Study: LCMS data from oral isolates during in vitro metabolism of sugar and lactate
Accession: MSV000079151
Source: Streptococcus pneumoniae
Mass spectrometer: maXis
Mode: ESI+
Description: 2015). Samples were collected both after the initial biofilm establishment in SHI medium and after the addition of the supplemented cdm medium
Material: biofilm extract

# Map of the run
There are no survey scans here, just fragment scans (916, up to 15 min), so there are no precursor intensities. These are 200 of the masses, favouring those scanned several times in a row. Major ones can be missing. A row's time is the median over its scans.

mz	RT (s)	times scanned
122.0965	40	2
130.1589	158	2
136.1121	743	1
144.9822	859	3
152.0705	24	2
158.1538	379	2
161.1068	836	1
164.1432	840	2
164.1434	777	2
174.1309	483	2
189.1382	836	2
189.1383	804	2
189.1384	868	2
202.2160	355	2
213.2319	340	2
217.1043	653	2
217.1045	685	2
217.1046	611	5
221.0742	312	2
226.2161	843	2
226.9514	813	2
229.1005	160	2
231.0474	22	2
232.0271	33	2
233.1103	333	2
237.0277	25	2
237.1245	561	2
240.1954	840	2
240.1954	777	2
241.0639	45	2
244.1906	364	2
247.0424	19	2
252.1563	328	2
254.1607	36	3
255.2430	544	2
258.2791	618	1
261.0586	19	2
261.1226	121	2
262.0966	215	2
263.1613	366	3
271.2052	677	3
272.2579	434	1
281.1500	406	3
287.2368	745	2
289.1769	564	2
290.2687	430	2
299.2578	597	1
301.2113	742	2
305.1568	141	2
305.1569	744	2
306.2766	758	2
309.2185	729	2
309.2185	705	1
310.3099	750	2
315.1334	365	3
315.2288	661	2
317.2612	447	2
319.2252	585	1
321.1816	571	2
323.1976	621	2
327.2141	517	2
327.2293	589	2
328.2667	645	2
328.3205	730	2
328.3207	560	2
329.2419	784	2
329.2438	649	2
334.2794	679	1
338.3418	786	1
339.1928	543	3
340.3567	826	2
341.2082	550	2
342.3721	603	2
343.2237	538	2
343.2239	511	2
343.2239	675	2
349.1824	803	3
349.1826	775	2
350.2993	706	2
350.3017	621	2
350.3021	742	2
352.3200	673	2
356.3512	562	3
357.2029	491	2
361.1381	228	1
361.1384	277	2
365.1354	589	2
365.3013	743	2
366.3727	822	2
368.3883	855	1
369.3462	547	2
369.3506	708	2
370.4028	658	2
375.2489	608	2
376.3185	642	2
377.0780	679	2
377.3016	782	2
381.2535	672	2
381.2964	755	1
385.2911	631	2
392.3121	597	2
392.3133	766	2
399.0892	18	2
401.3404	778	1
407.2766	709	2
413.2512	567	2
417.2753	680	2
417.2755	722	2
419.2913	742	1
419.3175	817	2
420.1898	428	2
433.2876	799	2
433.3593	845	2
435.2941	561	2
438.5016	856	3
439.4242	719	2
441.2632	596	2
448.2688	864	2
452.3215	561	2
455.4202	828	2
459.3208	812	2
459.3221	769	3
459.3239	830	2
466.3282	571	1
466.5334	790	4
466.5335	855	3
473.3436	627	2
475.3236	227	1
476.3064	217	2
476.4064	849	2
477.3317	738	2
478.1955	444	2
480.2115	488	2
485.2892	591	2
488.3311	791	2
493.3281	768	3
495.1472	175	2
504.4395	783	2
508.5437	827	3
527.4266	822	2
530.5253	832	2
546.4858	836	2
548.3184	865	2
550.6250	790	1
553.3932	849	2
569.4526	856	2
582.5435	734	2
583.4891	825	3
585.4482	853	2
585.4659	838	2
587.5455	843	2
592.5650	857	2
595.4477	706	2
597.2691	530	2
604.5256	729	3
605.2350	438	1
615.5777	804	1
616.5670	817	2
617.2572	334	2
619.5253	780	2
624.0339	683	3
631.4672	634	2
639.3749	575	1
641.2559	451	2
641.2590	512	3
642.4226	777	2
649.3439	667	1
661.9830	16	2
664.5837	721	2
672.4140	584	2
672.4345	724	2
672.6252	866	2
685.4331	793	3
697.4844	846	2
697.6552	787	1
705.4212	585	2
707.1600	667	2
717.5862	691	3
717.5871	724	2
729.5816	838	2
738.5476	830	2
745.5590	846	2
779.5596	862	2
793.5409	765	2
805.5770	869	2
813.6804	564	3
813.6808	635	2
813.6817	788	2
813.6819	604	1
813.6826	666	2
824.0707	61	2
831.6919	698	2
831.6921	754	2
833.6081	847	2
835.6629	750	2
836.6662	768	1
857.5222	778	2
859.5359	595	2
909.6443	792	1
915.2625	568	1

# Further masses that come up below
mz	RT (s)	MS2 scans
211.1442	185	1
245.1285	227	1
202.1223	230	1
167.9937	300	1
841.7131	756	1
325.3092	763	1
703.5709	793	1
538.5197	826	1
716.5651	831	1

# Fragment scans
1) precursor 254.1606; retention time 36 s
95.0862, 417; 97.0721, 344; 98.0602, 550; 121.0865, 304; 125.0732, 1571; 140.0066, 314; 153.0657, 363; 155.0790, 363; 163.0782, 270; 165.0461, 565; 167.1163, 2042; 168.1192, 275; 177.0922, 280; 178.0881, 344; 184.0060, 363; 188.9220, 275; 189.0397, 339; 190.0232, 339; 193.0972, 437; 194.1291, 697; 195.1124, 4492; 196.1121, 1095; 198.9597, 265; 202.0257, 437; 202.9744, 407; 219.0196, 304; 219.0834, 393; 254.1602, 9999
[M+H]+ of C11H19N5O2; a weak lead is Verpacamide A, NC(N)=NCCCC1NC(=O)C2CCCN2C1=O or something close to it. A better scan would help confirm this. Confidence 0.61.
Peak assignments: 95.0862 C7H11+ | 98.0602 C5H8NO+ | 153.0657 C7H9N2O2+ | 193.0972 C10H13N2O2+ (loss of CH7N3) | 194.1291 C10H16N3O+ (loss of CH4N2O) | 195.1124 C10H15N2O2+ (loss of CH5N3) | 254.1602 precursor

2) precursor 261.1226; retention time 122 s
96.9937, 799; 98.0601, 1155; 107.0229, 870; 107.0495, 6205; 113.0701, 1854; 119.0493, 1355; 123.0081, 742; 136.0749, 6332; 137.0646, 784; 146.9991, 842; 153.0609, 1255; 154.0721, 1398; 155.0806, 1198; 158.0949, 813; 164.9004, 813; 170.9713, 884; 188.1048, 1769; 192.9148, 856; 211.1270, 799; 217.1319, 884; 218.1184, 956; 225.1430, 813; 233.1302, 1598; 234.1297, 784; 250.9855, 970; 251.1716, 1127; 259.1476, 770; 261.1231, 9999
[M+H]+ of C14H16N2O3; a weak lead is cyclo(tyrosyl-prolyl), O=C1NC(Cc2ccc(O)cc2)C(=O)N2CCCC12 or something close to it. Confidence 0.58. Class: Carboxylic acids and derivatives.
Peak assignments: 96.9937 C4HO3+ | 98.0601 C5H8NO+ | 107.0229 C5H3N2O+ | 107.0495 C7H7O+ | 113.0701 C5H9N2O+ | 119.0493 C8H7O+ | 136.0749 C8H10NO+ | 155.0806 C7H11N2O2+ | 158.0949 C11H12N+ | 188.1048 C12H14NO+ (loss of C2H3NO2) | 217.1319 C13H17N2O+ (loss of CO2) | 218.1184 C13H16NO2+ (loss of HNCO) | 233.1302 C13H17N2O2+ (loss of CO) | 261.1231 precursor

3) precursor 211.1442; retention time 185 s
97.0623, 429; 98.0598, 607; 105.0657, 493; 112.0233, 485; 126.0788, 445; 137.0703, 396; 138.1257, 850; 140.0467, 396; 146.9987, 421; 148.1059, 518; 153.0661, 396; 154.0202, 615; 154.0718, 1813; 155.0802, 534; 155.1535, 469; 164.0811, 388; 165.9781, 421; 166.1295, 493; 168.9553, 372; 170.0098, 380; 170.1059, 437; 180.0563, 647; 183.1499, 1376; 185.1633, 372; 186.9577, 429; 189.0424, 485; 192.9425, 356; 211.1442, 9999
[M+H]+ of C11H18N2O2; a weak lead is Cyclo(proline-leucine), CC(C)CC1NC(=O)C2CCCN2C1=O or something close to it.

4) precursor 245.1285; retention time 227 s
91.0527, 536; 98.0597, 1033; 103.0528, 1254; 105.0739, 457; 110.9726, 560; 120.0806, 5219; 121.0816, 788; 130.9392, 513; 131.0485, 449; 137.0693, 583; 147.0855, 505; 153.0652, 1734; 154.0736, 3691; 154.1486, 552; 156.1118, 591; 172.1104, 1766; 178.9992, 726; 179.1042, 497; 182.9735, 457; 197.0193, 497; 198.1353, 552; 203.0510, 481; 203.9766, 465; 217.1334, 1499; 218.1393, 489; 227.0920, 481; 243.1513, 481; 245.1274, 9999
Likely cyclo(L-Phe-D-Pro), O=C1NC(Cc2ccccc2)C(=O)N2CCCC12 or a close isomer (C14H16N2O2, [M+H]+). Confidence 0.77. Class: Carboxylic acids and derivatives.
Peak assignments: 91.0527 C7H7+ | 98.0597 C5H8NO+ | 103.0528 C8H7+ | 120.0806 C8H10N+ | 131.0485 C9H7O+ | 137.0693 C7H9N2O+ | 153.0652 C7H9N2O2+ (loss of C7H8) | 172.1104 C12H14N+ (loss of C2H3NO2) | 179.1042 C11H15O2+ (loss of C3H2N2) | 217.1334 C13H17N2O+ (loss of CO) | 245.1274 precursor

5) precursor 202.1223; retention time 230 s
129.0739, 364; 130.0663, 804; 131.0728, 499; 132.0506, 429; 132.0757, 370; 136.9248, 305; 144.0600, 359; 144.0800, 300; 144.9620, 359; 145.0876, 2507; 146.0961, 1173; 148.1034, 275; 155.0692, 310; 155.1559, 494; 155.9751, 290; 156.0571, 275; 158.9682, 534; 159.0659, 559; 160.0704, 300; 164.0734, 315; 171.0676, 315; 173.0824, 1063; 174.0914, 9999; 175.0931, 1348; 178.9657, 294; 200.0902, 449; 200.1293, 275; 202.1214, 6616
[M+H]+ of C13H15NO; best candidate, uncertain: 6-ethoxy-2,4-dimethylquinoline, CCOc1ccc2nc(C)cc(C)c2c1. Confidence 0.63.
Ranked candidates for C13H15NO [M+H]+: 6-ethoxy-2,4-dimethylquinoline, CCOc1ccc2nc(C)cc(C)c2c1 0.63 | something else 0.37
Peak assignments: 130.0663 C9H8N+ (loss of C4H8O) | 146.0961 C10H12N+ (loss of C3H4O) | 174.0914 C11H12NO+ (loss of C2H4) | 202.1214 precursor

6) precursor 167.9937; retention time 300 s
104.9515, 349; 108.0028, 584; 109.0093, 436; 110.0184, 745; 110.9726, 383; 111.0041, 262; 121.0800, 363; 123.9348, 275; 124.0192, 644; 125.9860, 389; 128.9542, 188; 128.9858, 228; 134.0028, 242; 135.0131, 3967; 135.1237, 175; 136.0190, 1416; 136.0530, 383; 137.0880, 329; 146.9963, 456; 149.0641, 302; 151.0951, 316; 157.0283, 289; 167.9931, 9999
[M+H]+ of C7H5NS2, probably 2-Mercaptobenzothiazole, Sc1nc2ccccc2s1. A better scan would help confirm this. Confidence 0.81.
Ranked candidates for C7H5NS2 [M+H]+: 2-Mercaptobenzothiazole, Sc1nc2ccccc2s1 0.81 | something else 0.19
Peak assignments: 109.0093 C6H5S+ (loss of CHNS) | 167.9931 precursor

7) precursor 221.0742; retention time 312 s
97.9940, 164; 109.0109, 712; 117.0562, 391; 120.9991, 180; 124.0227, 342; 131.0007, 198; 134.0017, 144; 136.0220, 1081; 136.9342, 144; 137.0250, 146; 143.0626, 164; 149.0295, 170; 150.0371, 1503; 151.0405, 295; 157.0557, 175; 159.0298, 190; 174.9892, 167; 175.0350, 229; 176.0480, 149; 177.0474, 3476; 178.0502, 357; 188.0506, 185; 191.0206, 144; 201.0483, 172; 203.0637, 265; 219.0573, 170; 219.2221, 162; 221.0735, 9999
Tentative: 2-(4-Morpholinyl)benzothiazole (C11H12N2OS, [M+H]+), c1ccc2sc(N3CCOCC3)nc2c1, or a close isomer.
Peak assignments: 109.0109 C6H5S+ | 124.0227 C6H6NS+ (loss of C5H7NO) | 136.0220 C7H6NS+ (loss of C4H7NO) | 150.0371 C8H8NS+ (loss of C3H5NO) | 177.0474 C9H9N2S+ (loss of C2H4O) | 203.0637 C11H11N2S+ (loss of H2O) | 221.0735 precursor

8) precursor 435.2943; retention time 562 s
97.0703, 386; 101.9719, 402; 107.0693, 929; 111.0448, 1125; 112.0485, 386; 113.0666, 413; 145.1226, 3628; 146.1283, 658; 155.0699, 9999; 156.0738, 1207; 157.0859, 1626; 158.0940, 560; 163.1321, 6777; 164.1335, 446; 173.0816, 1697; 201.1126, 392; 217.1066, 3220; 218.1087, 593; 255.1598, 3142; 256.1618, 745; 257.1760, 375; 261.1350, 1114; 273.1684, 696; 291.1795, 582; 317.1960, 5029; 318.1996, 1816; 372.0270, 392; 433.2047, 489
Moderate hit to Bis[2-(2-butoxyethoxy)ethyl] hexandioate, CCCCOCCOCCOC(=O)CCCCC(=O)OCCOCCOCCCC; C22H42O8 as [M+H]+. The formula is firmer than the structure.
Peak assignments: 107.0693 C4H11O3+ | 111.0448 C6H7O2+ | 145.1226 C8H17O2+ | 155.0699 C8H11O3+ | 157.0859 C8H13O3+ | 163.1321 C8H19O3+ | 173.0816 C8H13O4+ | 201.1126 C10H17O4+ | 217.1066 C10H17O5+ | 261.1350 C12H21O6+ | 273.1684 C14H25O5+ | 317.1960 C16H29O6+

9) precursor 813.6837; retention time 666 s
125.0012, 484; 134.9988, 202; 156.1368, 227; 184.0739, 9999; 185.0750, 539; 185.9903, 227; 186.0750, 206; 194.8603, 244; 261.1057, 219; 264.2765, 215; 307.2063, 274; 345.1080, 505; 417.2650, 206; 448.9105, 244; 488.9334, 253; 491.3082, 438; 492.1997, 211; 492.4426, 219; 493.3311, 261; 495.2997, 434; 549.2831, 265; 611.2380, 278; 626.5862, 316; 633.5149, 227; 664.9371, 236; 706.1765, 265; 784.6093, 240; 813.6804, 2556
Level 3: SM 42:2;O2 | C47H93N2O6P | [M+H]+.
Peak assignments: 125.0012 C2H6O4P+ | 813.6804 precursor

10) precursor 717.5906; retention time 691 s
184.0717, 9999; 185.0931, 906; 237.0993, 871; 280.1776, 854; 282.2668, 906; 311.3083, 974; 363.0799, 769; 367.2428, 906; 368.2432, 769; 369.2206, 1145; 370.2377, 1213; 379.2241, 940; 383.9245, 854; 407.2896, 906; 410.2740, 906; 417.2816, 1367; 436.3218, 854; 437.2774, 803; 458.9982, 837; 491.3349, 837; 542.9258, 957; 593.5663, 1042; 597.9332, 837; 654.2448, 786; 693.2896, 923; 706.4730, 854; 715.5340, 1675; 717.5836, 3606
Lipid: SM 35:1;O2 (C40H81N2O6P, [M+H]+).
Peak assignments: 184.0717 C5H15NO4P+ | 311.3083 C19H39N2O+ | 407.2896 C21H44O5P+ | 436.3218 C22H47NO5P+ | 437.2774 C20H42N2O6P+ | 717.5836 precursor

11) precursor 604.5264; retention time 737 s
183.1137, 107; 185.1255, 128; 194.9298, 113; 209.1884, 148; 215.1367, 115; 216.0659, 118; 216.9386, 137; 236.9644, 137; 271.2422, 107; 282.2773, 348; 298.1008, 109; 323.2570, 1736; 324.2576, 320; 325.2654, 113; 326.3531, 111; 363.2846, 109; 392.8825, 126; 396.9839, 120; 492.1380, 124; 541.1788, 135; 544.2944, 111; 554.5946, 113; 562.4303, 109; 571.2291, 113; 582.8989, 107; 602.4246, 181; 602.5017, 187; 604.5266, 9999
A weak lead: Cer 36:1;O3, C36H71NO4, [M+Na]+. Another ion of the same compound would help confirm this. Confidence 0.66.
Peak assignments: 282.2773 C18H36NO+ | 363.2846 C21H40NaO3+ | 604.5266 precursor

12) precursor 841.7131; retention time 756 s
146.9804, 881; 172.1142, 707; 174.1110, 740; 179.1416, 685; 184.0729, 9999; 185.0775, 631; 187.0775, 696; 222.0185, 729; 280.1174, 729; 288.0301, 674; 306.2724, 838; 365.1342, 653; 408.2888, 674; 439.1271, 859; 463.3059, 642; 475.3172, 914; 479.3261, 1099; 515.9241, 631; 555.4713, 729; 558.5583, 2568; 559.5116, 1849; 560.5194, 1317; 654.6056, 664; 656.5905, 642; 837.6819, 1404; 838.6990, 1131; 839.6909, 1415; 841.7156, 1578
A weak lead: SM 44:2;O2, C49H97N2O6P, [M+H]+. A better scan would help confirm this. Confidence 0.65.
Peak assignments: 174.1110 C8H16NO3+ | 179.1416 C12H19O+ | 184.0729 C5H15NO4P+ | 475.3172 C25H48O6P+ | 479.3261 C23H48N2O6P+ | 558.5583 C38H72NO+ | 559.5116 C37H67O3+ | 841.7156 precursor

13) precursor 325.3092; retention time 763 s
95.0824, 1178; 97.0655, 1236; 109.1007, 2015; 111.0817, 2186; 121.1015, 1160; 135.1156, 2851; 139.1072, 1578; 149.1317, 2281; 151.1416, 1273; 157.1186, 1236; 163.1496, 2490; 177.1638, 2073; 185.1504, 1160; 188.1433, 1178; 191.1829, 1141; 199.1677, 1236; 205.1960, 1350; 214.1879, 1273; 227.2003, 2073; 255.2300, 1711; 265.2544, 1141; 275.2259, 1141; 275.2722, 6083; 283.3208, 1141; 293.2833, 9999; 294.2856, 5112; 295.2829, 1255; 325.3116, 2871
Likely the lipid FA 20:1 methyl ester (C21H40O2, [M+H]+). Confidence 0.75.
Peak assignments: 97.0655 C6H9O+ | 109.1007 C8H13+ | 111.0817 C7H11O+ | 121.1015 C9H13+ | 135.1156 C10H15+ | 149.1317 C11H17+ | 163.1496 C12H19+ | 177.1638 C13H21+ | 199.1677 C12H23O2+ | 227.2003 C14H27O2+ (loss of C7H14) | 255.2300 C16H31O2+ (loss of C5H10) | 265.2544 C18H33O+ (loss of C3H8O) | 275.2722 C20H35+ | 293.2833 C20H37O+ (loss of CH4O) | 325.3116 precursor

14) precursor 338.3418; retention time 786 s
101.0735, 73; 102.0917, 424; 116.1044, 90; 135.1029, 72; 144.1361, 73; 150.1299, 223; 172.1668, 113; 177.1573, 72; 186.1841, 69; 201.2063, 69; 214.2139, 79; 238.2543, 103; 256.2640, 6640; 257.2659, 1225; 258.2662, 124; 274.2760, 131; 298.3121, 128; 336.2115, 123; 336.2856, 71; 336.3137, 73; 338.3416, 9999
Likely N-cyclohexylhexadecanamide, CCCCCCCCCCCCCCCC(=O)NC1CCCCC1 or a close isomer (C22H43NO, [M+H]+). Confidence 0.73. Class: Fatty Acyls.
Peak assignments: 102.0917 C5H12NO+ | 256.2640 C16H34NO+ (loss of C6H10) | 338.3416 precursor

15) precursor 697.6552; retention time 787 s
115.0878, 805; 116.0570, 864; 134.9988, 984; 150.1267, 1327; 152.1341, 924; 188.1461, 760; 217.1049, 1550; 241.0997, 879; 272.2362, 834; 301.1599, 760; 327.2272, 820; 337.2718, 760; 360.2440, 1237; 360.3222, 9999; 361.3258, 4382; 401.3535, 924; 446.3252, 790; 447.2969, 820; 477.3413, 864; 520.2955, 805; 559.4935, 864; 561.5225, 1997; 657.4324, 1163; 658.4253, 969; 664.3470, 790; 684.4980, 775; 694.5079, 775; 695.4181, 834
Elutes with scan 14, and the two masses fit one molecule, C22H43NO, as [M+H]+ there and [2M+Na]+ here. [2M+Na]+ of C22H43NO; a weak lead is N-cyclohexylhexadecanamide, CCCCCCCCCCCCCCCC(=O)NC1CCCCC1 or something close to it. Another ion of the same compound would help confirm this. Confidence 0.70.
Peak assignments: 115.0878 C5H11N2O+ | 401.3535 C24H46N2NaO+

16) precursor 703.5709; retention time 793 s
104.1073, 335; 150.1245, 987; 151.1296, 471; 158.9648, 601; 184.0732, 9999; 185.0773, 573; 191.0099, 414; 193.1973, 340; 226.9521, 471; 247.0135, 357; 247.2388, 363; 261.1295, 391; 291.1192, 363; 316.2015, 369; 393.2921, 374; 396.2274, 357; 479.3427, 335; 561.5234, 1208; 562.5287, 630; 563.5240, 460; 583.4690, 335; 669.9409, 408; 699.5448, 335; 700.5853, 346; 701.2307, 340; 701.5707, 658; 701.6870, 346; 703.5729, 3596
A weak lead: SM 34:1;O2, C39H79N2O6P, [M+H]+. Confidence 0.56.
Peak assignments: 562.5287 C33H73NO3P+ | 703.5729 precursor

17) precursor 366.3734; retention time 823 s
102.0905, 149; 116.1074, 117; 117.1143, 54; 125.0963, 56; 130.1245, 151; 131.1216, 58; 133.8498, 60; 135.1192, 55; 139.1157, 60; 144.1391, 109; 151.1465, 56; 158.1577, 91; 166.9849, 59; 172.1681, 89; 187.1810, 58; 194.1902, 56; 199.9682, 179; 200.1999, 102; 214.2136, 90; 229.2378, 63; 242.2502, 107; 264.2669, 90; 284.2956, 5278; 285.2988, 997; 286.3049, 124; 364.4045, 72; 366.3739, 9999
Likely N-cyclohexyloctadecanamide, CCCCCCCCCCCCCCCCCC(=O)NC1CCCCC1 or a close isomer (C24H47NO, [M+H]+). Confidence 0.76.
Peak assignments: 284.2956 C18H38NO+ (loss of C6H10) | 366.3739 precursor

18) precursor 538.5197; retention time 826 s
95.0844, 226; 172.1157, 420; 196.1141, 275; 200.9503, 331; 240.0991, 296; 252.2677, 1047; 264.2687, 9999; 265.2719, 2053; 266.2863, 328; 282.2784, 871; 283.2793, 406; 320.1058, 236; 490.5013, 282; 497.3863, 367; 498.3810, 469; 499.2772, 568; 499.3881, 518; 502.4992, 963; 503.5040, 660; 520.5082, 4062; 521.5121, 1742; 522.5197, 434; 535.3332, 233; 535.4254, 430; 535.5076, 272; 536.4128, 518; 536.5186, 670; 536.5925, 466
ceramide; Cer 18:1;O2/16:0; C34H67NO3; [M+H]+.
Peak assignments: 252.2677 C17H34N+ | 264.2687 C18H34N+ | 282.2784 C18H36NO+ | 502.4992 C34H64NO+ (loss of 2 H2O) | 520.5082 C34H66NO2+ (loss of H2O)

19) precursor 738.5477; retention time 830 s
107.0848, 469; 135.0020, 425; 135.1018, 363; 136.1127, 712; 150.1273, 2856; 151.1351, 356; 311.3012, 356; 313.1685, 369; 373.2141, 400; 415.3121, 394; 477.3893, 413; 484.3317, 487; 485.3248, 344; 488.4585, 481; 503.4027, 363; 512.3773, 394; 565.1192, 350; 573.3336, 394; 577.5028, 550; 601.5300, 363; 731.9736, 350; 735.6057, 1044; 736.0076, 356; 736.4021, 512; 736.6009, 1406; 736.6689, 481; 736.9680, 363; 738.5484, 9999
A weak lead: PC O-32:2, C40H78NO7P, [M+Na]+. Another ion of the same compound would help confirm this. Confidence 0.50.
Peak assignments: 135.1018 C6H15O3+ | 136.1127 C9H14N+ | 150.1273 C10H16N+ | 512.3773 C27H56NNaO4P+ | 601.5300 C36H74O4P+

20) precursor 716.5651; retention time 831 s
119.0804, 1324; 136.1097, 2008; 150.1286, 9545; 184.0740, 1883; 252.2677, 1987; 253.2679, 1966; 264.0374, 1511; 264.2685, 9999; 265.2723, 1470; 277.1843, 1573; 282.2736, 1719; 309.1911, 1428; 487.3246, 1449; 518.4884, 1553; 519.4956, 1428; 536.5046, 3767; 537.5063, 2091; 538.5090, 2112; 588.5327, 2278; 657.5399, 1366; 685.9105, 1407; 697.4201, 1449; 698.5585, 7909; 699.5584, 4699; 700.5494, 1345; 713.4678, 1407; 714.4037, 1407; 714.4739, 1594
Appears at about the same time as scan 19, and together they fit one molecule, C40H78NO7P, as [M+Na]+ there and [M+H]+ here. From this scan alone: Likely the lipid HexCer 34:1;O3 (C40H77NO9, [M+H]+). Confidence 0.75.
Peak assignments: 150.1286 C10H16N+ | 252.2677 C17H34N+ | 264.2685 C18H34N+ | 309.1911 C14H29O7+ | 487.3246 C26H47O8+ | 518.4884 C34H64NO2+ | 519.4956 C38H63+ | 536.5046 C34H66NO3+ | 537.5063 C38H65O+ | 588.5327 C38H70NO3+ | 698.5585 C40H76NO8+ (loss of H2O)

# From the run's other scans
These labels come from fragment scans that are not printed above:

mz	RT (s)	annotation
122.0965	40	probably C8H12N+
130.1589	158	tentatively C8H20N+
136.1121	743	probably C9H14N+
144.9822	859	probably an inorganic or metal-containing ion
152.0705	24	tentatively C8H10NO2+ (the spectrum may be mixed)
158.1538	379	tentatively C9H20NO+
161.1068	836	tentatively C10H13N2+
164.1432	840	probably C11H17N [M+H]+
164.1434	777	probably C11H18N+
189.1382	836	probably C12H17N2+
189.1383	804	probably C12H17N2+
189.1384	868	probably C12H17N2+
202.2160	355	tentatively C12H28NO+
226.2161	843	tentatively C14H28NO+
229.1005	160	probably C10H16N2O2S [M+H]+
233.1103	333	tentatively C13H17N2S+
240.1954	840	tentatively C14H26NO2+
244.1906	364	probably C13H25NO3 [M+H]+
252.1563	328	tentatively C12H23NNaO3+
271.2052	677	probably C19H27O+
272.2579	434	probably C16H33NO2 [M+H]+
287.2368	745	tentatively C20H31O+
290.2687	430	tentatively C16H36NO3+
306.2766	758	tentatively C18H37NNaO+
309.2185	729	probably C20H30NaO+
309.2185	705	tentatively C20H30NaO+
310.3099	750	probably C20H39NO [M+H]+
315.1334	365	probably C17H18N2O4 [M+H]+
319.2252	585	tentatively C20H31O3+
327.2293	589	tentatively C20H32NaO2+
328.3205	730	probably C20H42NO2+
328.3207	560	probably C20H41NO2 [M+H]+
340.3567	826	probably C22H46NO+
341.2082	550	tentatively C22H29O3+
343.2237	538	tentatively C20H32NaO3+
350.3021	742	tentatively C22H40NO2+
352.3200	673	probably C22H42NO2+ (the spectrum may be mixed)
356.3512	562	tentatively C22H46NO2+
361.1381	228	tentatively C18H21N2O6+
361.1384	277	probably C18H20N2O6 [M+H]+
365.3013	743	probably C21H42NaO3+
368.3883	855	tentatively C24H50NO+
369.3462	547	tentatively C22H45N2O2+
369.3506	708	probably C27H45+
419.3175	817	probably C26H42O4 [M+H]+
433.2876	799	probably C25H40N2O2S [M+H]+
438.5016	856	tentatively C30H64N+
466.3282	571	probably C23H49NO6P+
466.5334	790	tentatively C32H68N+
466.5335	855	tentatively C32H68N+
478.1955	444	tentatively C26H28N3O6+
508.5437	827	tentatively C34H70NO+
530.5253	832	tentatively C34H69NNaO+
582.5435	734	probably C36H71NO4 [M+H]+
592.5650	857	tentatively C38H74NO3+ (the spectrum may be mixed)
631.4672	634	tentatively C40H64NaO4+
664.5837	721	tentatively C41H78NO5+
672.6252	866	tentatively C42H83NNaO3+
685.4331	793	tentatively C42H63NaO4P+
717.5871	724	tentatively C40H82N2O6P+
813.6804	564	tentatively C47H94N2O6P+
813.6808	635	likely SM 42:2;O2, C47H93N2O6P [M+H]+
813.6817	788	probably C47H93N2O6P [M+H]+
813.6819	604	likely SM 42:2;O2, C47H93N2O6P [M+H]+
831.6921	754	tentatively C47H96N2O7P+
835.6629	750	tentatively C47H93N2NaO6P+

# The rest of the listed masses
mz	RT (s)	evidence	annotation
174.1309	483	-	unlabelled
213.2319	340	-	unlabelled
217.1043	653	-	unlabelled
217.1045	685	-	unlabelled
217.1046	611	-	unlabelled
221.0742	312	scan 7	tentatively 2-(4-Morpholinyl)benzothiazole or an isomer, C11H12N2OS [M+H]+, usually a lab contaminant
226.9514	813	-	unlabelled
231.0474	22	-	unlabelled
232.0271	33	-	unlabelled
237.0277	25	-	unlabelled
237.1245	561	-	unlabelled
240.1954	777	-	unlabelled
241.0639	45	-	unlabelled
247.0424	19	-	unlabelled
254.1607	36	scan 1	tentatively Verpacamide A or an isomer, C11H19N5O2 [M+H]+
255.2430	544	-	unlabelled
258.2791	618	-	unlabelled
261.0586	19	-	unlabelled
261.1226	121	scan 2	tentatively cyclo(tyrosyl-prolyl) or an isomer, C14H16N2O3 [M+H]+
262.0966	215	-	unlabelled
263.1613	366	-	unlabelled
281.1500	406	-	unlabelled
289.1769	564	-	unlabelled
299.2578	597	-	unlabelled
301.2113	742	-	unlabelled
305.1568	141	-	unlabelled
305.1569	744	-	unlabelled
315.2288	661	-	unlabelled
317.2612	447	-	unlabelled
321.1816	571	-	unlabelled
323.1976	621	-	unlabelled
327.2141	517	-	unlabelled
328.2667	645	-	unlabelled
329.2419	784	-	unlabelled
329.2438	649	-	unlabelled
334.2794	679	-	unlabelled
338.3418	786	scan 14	likely N-cyclohexylhexadecanamide or an isomer, C22H43NO [M+H]+, usually a lab contaminant
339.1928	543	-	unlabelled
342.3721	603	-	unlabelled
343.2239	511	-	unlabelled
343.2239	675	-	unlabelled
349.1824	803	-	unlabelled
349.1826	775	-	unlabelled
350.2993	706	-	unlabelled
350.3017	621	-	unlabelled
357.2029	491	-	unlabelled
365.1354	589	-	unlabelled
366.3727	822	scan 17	likely N-cyclohexyloctadecanamide or an isomer, C24H47NO [M+H]+, usually a lab contaminant
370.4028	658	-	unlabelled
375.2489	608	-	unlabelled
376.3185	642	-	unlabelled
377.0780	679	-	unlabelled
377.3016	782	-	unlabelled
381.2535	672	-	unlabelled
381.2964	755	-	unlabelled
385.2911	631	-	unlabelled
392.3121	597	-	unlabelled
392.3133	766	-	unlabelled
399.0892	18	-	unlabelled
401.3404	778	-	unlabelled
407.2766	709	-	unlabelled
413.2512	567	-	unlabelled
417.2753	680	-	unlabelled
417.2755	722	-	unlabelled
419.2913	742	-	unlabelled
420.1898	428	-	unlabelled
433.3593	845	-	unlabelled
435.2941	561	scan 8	tentatively Bis[2-(2-butoxyethoxy)ethyl] hexandioate or an isomer, C22H42O8 [M+H]+, usually a lab contaminant
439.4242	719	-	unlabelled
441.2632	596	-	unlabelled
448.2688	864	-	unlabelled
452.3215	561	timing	probably [M+NH4]+ of the molecule that gives 435.2941 (tentatively Bis[2-(2-butoxyethoxy)ethyl] hexandioate or an isomer), usually a lab contaminant
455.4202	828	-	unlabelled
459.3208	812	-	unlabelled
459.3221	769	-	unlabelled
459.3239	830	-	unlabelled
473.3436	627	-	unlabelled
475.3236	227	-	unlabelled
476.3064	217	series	likely a PEG-type polymer or detergent, in a series with steps of C2H4O
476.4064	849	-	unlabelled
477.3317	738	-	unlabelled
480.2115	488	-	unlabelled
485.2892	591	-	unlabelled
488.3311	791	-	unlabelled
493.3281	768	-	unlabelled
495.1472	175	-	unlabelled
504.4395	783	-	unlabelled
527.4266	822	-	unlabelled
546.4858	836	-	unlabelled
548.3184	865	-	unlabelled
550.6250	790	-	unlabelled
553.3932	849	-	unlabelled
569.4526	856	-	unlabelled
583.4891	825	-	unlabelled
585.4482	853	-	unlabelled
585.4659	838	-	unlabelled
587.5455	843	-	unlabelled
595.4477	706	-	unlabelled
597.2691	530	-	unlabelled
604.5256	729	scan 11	tentatively Cer 36:1;O3, C36H71NO4 [M+Na]+
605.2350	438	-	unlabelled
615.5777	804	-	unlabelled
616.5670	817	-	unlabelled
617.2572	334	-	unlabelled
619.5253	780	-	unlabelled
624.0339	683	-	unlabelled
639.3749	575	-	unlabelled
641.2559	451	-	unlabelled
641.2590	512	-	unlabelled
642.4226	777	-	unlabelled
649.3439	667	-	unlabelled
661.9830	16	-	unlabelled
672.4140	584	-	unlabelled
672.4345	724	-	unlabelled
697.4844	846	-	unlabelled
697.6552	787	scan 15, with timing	probably [2M+Na]+ of the molecule that gives 338.3418 (likely N-cyclohexylhexadecanamide or an isomer), usually a lab contaminant
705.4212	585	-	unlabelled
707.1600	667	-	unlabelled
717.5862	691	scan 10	SM 35:1;O2, C40H81N2O6P [M+H]+
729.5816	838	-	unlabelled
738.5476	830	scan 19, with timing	tentatively PC O-32:2, C40H78NO7P [M+Na]+, though it may just be [M+Na]+ of the molecule that gives 716.5651 (likely HexCer 34:1;O3)
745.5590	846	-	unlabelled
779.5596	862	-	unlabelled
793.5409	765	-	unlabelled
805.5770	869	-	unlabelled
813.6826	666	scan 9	SM 42:2;O2, C47H93N2O6P [M+H]+
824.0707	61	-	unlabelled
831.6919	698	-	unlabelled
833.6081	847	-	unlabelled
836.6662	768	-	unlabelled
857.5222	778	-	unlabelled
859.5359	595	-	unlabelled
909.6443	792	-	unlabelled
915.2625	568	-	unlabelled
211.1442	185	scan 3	tentatively Cyclo(proline-leucine) or an isomer, C11H18N2O2 [M+H]+
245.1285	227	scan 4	likely cyclo(L-Phe-D-Pro) or an isomer, C14H16N2O2 [M+H]+
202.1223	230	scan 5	tentatively 6-ethoxy-2,4-dimethylquinoline, C13H15NO [M+H]+
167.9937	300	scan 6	likely 2-Mercaptobenzothiazole, C7H5NS2 [M+H]+, usually a lab contaminant
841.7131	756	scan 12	tentatively SM 44:2;O2, C49H97N2O6P [M+H]+
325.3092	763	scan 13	likely FA 20:1 methyl ester, C21H40O2 [M+H]+
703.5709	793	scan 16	tentatively SM 34:1;O2, C39H79N2O6P [M+H]+
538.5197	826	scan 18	Cer 18:1;O2/16:0, C34H67NO3 [M+H]+
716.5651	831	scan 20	likely HexCer 34:1;O3, C40H77NO9 [M+H]+

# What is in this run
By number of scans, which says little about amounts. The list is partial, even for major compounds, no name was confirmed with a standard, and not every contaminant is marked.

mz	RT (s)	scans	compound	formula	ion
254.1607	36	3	tentatively Verpacamide A or an isomer	C11H19N5O2	[M+H]+
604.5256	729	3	tentatively Cer 36:1;O3	C36H71NO4	[M+Na]+
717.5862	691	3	SM 35:1;O2	C40H81N2O6P	[M+H]+
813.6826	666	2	SM 42:2;O2	C47H93N2O6P	[M+H]+
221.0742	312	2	tentatively 2-(4-Morpholinyl)benzothiazole or an isomer, usually a lab contaminant	C11H12N2OS	[M+H]+
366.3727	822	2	likely N-cyclohexyloctadecanamide or an isomer, usually a lab contaminant	C24H47NO	[M+H]+
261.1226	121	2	tentatively cyclo(tyrosyl-prolyl) or an isomer	C14H16N2O3	[M+H]+
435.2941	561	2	tentatively Bis[2-(2-butoxyethoxy)ethyl] hexandioate or an isomer, usually a lab contaminant	C22H42O8	[M+H]+
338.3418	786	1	likely N-cyclohexylhexadecanamide or an isomer, usually a lab contaminant	C22H43NO	[M+H]+
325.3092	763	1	likely FA 20:1 methyl ester	C21H40O2	[M+H]+
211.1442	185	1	tentatively Cyclo(proline-leucine) or an isomer	C11H18N2O2	[M+H]+
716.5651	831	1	likely HexCer 34:1;O3	C40H77NO9	[M+H]+
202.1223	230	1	tentatively 6-ethoxy-2,4-dimethylquinoline	C13H15NO	[M+H]+
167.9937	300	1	likely 2-Mercaptobenzothiazole, usually a lab contaminant	C7H5NS2	[M+H]+
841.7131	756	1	tentatively SM 44:2;O2	C49H97N2O6P	[M+H]+
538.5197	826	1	Cer 18:1;O2/16:0	C34H67NO3	[M+H]+
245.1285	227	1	likely cyclo(L-Phe-D-Pro) or an isomer	C14H16N2O2	[M+H]+
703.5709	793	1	tentatively SM 34:1;O2	C39H79N2O6P	[M+H]+